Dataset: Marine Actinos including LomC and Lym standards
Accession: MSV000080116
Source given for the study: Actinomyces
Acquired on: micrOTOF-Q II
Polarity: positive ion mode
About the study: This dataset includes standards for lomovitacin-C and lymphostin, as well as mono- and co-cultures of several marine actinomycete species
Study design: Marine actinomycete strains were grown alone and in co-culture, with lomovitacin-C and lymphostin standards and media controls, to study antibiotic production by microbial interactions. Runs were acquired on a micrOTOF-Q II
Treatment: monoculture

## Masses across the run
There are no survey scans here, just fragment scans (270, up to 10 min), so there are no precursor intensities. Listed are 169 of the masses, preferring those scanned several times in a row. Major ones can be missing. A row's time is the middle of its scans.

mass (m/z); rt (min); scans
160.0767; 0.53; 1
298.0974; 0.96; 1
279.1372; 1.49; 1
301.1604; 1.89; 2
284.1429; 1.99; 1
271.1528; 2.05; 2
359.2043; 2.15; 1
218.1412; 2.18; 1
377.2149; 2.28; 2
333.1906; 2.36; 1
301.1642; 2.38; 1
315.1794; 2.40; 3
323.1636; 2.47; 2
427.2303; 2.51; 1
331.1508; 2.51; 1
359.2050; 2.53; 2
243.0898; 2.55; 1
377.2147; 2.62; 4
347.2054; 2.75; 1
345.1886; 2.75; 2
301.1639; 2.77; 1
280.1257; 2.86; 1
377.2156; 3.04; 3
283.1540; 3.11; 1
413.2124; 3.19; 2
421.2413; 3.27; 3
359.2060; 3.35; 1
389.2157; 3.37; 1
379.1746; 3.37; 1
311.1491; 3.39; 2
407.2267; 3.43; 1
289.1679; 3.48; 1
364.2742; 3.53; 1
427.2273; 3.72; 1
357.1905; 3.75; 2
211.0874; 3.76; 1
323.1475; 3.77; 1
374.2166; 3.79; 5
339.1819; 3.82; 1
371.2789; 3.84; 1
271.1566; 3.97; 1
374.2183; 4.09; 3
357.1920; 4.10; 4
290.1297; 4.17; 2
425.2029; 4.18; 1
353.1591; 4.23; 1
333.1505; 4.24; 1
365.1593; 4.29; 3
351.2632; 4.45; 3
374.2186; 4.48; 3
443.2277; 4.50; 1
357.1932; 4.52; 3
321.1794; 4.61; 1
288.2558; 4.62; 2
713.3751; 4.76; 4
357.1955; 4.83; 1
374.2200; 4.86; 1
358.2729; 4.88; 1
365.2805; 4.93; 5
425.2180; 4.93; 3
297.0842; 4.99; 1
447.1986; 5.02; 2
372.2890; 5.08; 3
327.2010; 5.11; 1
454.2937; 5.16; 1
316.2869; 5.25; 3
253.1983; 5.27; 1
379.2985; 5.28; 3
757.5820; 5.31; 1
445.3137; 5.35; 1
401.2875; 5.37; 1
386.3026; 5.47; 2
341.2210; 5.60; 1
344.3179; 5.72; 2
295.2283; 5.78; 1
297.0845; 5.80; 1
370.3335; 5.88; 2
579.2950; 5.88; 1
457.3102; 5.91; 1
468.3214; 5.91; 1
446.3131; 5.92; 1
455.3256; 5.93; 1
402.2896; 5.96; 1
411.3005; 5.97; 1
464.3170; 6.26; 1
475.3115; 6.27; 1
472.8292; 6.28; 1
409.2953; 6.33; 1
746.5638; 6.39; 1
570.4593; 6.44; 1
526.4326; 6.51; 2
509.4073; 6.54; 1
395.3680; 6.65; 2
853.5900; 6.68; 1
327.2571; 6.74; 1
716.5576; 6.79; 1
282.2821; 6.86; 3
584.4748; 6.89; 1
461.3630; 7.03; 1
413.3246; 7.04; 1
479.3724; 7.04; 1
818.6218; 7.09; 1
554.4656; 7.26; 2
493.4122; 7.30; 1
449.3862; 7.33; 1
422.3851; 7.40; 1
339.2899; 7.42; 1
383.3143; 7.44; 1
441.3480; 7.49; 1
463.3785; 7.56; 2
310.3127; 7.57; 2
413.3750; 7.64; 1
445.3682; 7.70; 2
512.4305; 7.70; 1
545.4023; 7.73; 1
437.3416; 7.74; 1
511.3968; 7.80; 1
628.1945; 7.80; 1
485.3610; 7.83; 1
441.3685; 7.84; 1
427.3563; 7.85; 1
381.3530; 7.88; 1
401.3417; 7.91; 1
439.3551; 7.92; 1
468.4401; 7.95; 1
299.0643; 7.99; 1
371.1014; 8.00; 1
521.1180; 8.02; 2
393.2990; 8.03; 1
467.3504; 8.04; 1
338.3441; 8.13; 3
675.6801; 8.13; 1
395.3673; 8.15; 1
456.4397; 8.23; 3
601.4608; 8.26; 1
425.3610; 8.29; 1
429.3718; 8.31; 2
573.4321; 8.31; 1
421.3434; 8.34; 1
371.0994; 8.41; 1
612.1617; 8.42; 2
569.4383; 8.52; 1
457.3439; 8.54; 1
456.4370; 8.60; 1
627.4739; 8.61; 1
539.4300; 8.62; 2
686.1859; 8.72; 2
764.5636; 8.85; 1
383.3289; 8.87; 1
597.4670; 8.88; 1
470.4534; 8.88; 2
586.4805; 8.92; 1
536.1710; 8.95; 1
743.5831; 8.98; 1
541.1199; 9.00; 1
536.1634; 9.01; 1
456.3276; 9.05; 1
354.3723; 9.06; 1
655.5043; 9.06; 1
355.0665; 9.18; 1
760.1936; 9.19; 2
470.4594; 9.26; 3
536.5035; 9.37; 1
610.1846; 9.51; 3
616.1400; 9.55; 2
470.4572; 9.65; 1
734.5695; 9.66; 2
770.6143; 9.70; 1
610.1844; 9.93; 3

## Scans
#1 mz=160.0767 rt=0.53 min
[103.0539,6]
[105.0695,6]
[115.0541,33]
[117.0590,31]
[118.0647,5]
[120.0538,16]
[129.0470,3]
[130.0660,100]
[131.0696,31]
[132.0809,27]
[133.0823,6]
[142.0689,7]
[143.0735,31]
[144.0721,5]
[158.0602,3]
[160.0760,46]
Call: Precursor loses CO to 132.0809, CH2O to 130.0660, CH3NO to 115.0541. Fragment formulas: 132.0809 C9H10N+, 130.0660 C9H8N+, 115.0541 C9H7+, 103.0539 C8H7+. [M+H]+ of C10H9NO; best candidate, uncertain: quinolin-4-ylmethanol, OCc1ccnc2ccccc12. Class: Quinolines and derivatives.
Possible structures for C10H9NO [M+H]+ (probability):
- quinolin-4-ylmethanol, OCc1ccnc2ccccc12 0.59
- something else 0.41

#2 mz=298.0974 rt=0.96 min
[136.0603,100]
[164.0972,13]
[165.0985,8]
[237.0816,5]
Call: Fragment formulas: 237.0816 C10H13N4OS+, 136.0603 C5H6N5+. C11H15N5O3S, seen as [M+H]+; assigned to 5'-methylthioadenosine, CSCC1OC(n2cnc3c(N)ncnc32)C(O)C1O. Class: 5'-deoxyribonucleosides.
Possible structures for C11H15N5O3S [M+H]+ (probability):
- 5'-methylthioadenosine, CSCC1OC(n2cnc3c(N)ncnc32)C(O)C1O 0.92
- something else 0.08

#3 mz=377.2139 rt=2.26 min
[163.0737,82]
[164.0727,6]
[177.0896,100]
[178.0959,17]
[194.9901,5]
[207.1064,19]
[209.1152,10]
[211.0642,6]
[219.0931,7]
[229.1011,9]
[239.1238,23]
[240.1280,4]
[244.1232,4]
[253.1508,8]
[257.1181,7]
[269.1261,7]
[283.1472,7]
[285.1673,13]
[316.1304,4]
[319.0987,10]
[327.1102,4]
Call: Likely COCN(CO)c1nc(N(COC)COC)nc(N(COC)COC)n1 (C14H28N6O6, [M+H]+). Class: Organonitrogen compounds.
Possible structures for C14H28N6O6 [M+H]+ (probability):
- COCN(CO)c1nc(N(COC)COC)nc(N(COC)COC)n1 0.84
- COCN(COC)c1nc(N(COC)COC)nc(N(COC)OC)n1 0.03
- something else 0.13

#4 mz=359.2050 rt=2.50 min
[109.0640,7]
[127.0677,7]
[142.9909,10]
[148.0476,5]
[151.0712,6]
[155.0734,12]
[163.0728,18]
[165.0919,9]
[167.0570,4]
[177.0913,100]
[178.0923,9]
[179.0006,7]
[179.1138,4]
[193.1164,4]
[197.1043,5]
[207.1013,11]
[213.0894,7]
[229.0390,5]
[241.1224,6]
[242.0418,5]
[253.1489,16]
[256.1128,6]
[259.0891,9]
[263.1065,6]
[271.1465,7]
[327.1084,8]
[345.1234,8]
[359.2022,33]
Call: [M+H-H2O]+ of C14H28N6O6; a weak lead is COCN(CO)c1nc(N(COC)COC)nc(N(COC)COC)n1 or something close to it. A better scan would help confirm this.
Possible structures for C14H28N6O6 [M+H-H2O]+ (probability):
- COCN(CO)c1nc(N(COC)COC)nc(N(COC)COC)n1 0.27
- something else 0.73

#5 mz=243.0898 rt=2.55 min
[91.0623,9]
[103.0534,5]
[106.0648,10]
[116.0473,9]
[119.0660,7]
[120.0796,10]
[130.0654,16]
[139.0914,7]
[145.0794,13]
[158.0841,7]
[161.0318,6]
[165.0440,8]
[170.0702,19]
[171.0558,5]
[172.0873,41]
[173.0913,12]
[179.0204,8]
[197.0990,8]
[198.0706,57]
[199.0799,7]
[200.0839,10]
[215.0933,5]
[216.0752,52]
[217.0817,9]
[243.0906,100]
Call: Precursor loses HNCO to 200.0839. Fragments: 216.0752 C11H10N3O2+, 172.0873 C10H10N3+, 170.0702 C10H8N3+, 130.0654 C9H8N+. Likely lumichrome, Cc1cc2nc3[nH]c(=O)[nH]c(=O)c3nc2cc1C (C12H10N4O2, [M+H]+). Class: Pteridines and derivatives.
Possible structures for C12H10N4O2 [M+H]+ (probability):
- lumichrome, Cc1cc2nc3[nH]c(=O)[nH]c(=O)c3nc2cc1C 0.84
- something else 0.16

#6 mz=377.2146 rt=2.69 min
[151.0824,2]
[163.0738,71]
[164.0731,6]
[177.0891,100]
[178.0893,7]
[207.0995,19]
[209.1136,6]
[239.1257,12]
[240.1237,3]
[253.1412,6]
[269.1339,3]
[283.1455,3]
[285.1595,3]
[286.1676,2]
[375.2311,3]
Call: [M+H]+ of C14H28N6O6; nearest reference COCN(CO)c1nc(N(COC)COC)nc(N(COC)COC)n1, or a close isomer.

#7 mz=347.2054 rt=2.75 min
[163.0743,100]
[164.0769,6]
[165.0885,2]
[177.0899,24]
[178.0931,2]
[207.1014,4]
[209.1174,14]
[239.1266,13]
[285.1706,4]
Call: [M+H]+ of C13H26N6O5; best candidate, uncertain: COCNc1nc(N(COC)COC)nc(N(COC)COC)n1. Class: Triazines.
Possible structures for C13H26N6O5 [M+H]+ (probability):
- COCNc1nc(N(COC)COC)nc(N(COC)COC)n1 0.69
- something else 0.31

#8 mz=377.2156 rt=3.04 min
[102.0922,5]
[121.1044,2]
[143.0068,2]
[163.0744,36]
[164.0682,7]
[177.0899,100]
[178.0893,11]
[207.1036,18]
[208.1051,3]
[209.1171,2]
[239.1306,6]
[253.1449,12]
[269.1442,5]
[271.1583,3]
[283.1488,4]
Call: Level 3: C14H28N6O6 | [M+H]+ | COCN(CO)c1nc(N(COC)COC)nc(N(COC)COC)n1 or isomer

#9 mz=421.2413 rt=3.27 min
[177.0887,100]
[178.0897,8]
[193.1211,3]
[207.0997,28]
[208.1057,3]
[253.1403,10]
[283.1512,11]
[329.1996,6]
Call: Peaks explained: 329.1996 C11H29N4O7+, 253.1403 C9H21N2O6+. Likely COCOCN(COC)c1nc(N(COC)COC)nc(N(COC)COC)n1 (C16H32N6O7, [M+H]+). Class: Organonitrogen compounds.
Possible structures for C16H32N6O7 [M+H]+ (probability):
- COCOCN(COC)c1nc(N(COC)COC)nc(N(COC)COC)n1 0.75
- something else 0.25

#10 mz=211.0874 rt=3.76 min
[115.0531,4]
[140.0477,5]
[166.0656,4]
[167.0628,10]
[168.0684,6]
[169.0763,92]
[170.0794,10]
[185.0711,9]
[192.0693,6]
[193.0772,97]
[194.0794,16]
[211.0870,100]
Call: Assigned product ions: 193.0772 C13H9N2+, 169.0763 C11H9N2+. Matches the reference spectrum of 1-acetyl beta carboline. Formula C13H10N2O, ion [M+H]+, structure CC(=O)c1nccc2c1[nH]c1ccccc12. Class: Alkaloids and derivatives > Harmala alkaloids.

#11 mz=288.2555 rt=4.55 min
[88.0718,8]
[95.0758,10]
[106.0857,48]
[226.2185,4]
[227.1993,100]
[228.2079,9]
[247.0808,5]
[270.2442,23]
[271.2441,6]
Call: Formula C16H33NO3, ion [M+H]+. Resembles Lauryl diethanolamide (CCCCCCCCCCCC(=O)N(CCO)CCO) but not peak for peak; possibly an isomer. The spectrum does not place double bonds or branches. Belongs to Lipids and lipid-like molecules > Fatty Acyls.

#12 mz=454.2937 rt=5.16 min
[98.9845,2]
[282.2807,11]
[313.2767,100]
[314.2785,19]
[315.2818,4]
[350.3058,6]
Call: [M+H]+ of LPE 16:0, C21H44NO7P (rule-based lipid annotation). The spectrum gives chain length, not branching or attachment site.

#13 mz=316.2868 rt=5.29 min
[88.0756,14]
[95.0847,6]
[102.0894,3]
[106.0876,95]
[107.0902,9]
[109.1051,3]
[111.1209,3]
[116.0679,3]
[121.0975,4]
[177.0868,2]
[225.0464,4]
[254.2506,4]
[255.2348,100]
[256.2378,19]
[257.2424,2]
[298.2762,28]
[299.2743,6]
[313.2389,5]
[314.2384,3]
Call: Precursor loses H2O to 298.2762. Assigned product ions: 298.2762 C18H36NO2+, 255.2348 C16H31O2+, 106.0876 C4H12NO2+. Likely N,N-bis(2-hydroxyethyl)tetradecanamide, CCCCCCCCCCCCCC(=O)N(CCO)CCO or a close isomer (C18H37NO3, [M+H]+). Class: Fatty Acyls.

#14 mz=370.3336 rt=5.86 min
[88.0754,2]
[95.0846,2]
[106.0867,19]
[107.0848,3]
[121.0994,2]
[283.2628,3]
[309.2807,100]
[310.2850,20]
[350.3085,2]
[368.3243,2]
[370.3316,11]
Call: A weak lead: FA 18:1 amide of diethanolamine, C22H43NO3, [M+H]+.

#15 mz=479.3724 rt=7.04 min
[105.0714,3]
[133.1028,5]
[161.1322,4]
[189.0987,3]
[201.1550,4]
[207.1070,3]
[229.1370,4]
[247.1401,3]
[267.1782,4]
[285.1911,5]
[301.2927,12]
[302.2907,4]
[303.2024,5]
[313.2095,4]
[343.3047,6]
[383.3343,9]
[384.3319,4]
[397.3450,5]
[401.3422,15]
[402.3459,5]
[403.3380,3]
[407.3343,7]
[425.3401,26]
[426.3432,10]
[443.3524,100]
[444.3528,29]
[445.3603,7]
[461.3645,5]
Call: Precursor loses 2 H2O to 443.3524, 3 H2O to 425.3401. Fragments: 443.3524 C29H47O3+, 425.3401 C29H45O2+, 401.3422 C27H45O2+. Likely formula C29H50O5 ([M+H]+, ion C29H51O5+). Class: Steroids and steroid derivatives.

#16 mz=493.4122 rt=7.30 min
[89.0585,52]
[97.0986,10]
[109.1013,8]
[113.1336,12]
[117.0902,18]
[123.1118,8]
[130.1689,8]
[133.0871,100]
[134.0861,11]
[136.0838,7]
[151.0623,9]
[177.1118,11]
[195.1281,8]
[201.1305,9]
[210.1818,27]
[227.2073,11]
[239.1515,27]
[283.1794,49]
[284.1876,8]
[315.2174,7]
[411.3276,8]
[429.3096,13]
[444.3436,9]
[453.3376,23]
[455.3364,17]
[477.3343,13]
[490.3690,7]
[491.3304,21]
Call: [M+H]+ of C27H56O7; a weak lead is CCCCCCCCCCCCCCCOCCOCCOCCOCCOCCOCCO or something close to it.

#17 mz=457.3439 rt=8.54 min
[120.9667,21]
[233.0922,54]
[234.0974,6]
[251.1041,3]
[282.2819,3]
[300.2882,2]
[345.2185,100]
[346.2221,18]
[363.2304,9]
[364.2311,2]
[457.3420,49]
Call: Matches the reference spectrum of Tris(2-ethylhexyl)phosphate. Formula C24H51O4P, ion [M+Na]+, structure C(C)C(CCCC)COP(=O)(OCC(CC)CCCC)OCC(CC)CCCC.

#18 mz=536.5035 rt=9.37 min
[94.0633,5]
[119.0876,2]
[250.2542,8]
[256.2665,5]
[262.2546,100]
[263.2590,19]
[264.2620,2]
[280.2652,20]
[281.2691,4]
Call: A weak lead: Cer 34:2;O2, C34H65NO3, [M+H]+.

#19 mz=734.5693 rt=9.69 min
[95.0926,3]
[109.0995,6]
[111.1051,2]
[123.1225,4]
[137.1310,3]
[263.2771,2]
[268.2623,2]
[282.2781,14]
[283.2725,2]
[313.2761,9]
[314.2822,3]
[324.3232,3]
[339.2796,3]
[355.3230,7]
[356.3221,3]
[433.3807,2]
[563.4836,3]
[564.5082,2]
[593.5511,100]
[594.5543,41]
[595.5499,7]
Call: Likely formula C40H80NO8P ([M+H]+, ion C40H81NO8P+). Class: Glycerophospholipids.

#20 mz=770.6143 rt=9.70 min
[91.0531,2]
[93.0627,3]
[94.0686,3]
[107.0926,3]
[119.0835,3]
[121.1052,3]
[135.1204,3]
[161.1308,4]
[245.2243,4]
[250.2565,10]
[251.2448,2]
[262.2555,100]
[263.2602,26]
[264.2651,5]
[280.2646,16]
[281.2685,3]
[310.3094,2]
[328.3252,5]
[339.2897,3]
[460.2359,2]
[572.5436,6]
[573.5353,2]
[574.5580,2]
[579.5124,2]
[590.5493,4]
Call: [M+H]+ of HexCer 38:2;O3, C44H83NO9.

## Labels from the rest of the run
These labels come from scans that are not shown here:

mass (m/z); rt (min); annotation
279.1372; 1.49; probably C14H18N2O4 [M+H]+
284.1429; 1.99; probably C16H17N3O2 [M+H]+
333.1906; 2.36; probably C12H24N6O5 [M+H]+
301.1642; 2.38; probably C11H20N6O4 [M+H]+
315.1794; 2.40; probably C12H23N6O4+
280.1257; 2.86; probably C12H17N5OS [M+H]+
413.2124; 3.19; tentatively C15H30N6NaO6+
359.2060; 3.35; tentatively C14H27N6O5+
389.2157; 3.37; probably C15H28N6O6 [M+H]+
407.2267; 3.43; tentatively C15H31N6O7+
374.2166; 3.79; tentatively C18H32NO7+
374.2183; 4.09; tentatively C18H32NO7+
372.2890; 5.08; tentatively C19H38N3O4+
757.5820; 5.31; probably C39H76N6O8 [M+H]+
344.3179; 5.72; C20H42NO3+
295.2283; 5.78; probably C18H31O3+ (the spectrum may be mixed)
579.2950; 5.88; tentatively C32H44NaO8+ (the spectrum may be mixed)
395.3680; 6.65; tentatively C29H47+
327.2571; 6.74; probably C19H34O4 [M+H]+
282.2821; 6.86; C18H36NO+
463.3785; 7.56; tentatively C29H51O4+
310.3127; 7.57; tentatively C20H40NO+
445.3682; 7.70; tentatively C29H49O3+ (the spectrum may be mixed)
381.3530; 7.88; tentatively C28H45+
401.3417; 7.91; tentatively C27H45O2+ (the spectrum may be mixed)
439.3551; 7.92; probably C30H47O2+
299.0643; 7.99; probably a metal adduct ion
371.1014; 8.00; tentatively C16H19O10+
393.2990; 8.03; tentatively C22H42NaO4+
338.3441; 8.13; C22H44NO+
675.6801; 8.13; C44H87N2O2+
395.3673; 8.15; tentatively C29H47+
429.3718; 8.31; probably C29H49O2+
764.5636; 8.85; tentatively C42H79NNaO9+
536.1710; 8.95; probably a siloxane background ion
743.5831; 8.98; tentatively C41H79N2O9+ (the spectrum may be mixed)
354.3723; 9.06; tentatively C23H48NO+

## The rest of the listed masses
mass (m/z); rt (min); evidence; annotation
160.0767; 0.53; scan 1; tentatively quinolin-4-ylmethanol, C10H9NO [M+H]+
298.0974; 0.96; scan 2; 5'-methylthioadenosine, C11H15N5O3S [M+H]+
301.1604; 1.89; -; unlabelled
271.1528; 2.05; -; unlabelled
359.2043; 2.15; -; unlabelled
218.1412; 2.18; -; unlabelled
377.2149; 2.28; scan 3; likely COCN(CO)c1nc(N(COC)COC)nc(N(COC)COC)n1, C14H28N6O6 [M+H]+, usually a lab contaminant
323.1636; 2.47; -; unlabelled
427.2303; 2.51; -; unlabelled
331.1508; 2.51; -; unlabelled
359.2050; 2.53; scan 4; tentatively COCN(CO)c1nc(N(COC)COC)nc(N(COC)COC)n1 or an isomer, C14H28N6O6 [M+H-H2O]+, usually a lab contaminant
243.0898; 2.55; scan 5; likely lumichrome, C12H10N4O2 [M+H]+
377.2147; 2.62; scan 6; tentatively COCN(CO)c1nc(N(COC)COC)nc(N(COC)COC)n1 or an isomer, C14H28N6O6 [M+H]+, usually a lab contaminant
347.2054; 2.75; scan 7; tentatively COCNc1nc(N(COC)COC)nc(N(COC)COC)n1, C13H26N6O5 [M+H]+, usually a lab contaminant
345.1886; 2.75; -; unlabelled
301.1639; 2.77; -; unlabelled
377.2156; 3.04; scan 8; tentatively COCN(CO)c1nc(N(COC)COC)nc(N(COC)COC)n1 or an isomer, C14H28N6O6 [M+H]+, usually a lab contaminant
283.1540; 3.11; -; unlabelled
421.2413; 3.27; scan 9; likely COCOCN(COC)c1nc(N(COC)COC)nc(N(COC)COC)n1, C16H32N6O7 [M+H]+, usually a lab contaminant
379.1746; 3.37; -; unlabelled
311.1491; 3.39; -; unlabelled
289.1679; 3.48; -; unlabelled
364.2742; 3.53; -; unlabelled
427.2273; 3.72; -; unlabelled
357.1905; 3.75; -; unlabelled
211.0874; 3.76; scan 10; putatively 1-acetyl beta carboline, C13H10N2O [M+H]+
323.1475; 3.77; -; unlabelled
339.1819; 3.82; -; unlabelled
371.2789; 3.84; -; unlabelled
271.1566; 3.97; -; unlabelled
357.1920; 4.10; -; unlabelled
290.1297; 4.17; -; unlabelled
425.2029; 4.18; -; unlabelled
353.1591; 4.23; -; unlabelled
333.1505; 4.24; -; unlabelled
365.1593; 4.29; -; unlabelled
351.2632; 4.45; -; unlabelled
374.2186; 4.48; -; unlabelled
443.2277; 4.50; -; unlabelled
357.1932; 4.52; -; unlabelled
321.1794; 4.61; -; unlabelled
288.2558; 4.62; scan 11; tentatively Lauryl diethanolamide or an isomer, C16H33NO3 [M+H]+, usually a lab contaminant
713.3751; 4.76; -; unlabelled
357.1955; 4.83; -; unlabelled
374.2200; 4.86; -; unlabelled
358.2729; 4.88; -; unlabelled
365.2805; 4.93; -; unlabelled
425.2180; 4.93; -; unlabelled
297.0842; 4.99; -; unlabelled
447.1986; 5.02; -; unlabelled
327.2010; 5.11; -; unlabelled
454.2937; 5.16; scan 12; LPE 16:0, C21H44NO7P [M+H]+
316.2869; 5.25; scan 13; likely N,N-bis(2-hydroxyethyl)tetradecanamide or an isomer, C18H37NO3 [M+H]+, usually a lab contaminant
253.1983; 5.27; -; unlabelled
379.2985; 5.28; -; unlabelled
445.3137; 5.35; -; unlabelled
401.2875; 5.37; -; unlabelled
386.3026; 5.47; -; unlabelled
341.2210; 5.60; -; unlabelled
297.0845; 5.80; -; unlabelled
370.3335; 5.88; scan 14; tentatively FA 18:1 amide of diethanolamine, C22H43NO3 [M+H]+, usually a lab contaminant
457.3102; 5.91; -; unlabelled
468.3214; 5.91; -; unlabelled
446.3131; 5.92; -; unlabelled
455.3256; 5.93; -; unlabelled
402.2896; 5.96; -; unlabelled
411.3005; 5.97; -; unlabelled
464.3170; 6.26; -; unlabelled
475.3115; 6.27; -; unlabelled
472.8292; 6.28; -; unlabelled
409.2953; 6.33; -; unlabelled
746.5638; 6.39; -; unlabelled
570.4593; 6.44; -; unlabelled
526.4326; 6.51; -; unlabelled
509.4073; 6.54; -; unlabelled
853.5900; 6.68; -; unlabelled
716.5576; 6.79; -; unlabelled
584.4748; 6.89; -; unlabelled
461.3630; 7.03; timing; probably [M+H-H2O]+ of the molecule that gives 479.3724 (C29H50O5)
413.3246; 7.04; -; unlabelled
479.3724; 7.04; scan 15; probably C29H50O5 [M+H]+
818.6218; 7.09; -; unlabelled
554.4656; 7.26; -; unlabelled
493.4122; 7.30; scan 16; tentatively CCCCCCCCCCCCCCCOCCOCCOCCOCCOCCOCCO or an isomer, C27H56O7 [M+H]+, usually a lab contaminant
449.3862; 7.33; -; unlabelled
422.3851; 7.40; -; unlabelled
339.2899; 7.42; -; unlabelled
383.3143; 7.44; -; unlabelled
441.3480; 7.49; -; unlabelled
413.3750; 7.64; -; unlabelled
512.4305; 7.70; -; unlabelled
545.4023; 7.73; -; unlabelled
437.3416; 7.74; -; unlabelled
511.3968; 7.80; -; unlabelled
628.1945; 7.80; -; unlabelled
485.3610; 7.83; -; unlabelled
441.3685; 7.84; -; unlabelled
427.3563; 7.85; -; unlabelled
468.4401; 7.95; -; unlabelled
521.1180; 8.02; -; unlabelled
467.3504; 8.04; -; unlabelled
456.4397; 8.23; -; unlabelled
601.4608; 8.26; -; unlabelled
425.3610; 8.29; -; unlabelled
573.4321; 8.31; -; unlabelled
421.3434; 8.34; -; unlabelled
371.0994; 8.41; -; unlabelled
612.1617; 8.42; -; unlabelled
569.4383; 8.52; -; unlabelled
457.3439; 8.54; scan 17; putatively Tris(2-ethylhexyl)phosphate, C24H51O4P [M+Na]+, usually a lab contaminant
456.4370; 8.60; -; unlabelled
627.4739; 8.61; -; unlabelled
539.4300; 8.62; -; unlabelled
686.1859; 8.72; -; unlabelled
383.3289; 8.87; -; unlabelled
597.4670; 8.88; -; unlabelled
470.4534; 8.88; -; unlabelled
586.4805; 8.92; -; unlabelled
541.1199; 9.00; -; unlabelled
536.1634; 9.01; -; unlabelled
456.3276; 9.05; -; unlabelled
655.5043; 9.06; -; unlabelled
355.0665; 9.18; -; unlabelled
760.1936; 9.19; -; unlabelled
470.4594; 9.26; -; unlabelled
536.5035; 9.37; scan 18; tentatively Cer 34:2;O2, C34H65NO3 [M+H]+
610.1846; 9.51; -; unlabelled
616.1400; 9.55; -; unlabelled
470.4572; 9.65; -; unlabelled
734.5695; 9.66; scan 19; probably C40H80NO8P [M+H]+
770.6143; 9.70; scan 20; HexCer 38:2;O3, C44H83NO9 [M+H]+
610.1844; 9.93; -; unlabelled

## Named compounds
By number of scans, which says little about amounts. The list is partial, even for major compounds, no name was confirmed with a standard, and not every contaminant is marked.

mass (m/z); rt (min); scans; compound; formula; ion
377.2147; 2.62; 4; tentatively COCN(CO)c1nc(N(COC)COC)nc(N(COC)COC)n1 or an isomer, usually a lab contaminant; C14H28N6O6; [M+H]+
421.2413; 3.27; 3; likely COCOCN(COC)c1nc(N(COC)COC)nc(N(COC)COC)n1, usually a lab contaminant; C16H32N6O7; [M+H]+
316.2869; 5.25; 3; likely N,N-bis(2-hydroxyethyl)tetradecanamide or an isomer, usually a lab contaminant; C18H37NO3; [M+H]+
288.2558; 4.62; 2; tentatively Lauryl diethanolamide or an isomer, usually a lab contaminant; C16H33NO3; [M+H]+
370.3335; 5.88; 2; tentatively FA 18:1 amide of diethanolamine, usually a lab contaminant; C22H43NO3; [M+H]+
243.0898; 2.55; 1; likely lumichrome; C12H10N4O2; [M+H]+
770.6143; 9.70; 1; HexCer 38:2;O3; C44H83NO9; [M+H]+
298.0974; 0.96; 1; 5'-methylthioadenosine; C11H15N5O3S; [M+H]+
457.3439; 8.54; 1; putatively Tris(2-ethylhexyl)phosphate, usually a lab contaminant; C24H51O4P; [M+Na]+
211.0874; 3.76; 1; putatively 1-acetyl beta carboline; C13H10N2O; [M+H]+
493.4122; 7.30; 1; tentatively CCCCCCCCCCCCCCCOCCOCCOCCOCCOCCOCCO or an isomer, usually a lab contaminant; C27H56O7; [M+H]+
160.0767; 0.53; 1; tentatively quinolin-4-ylmethanol; C10H9NO; [M+H]+
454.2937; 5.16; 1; LPE 16:0; C21H44NO7P; [M+H]+
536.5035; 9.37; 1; tentatively Cer 34:2;O2; C34H65NO3; [M+H]+
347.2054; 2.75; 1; tentatively COCNc1nc(N(COC)COC)nc(N(COC)COC)n1, usually a lab contaminant; C13H26N6O5; [M+H]+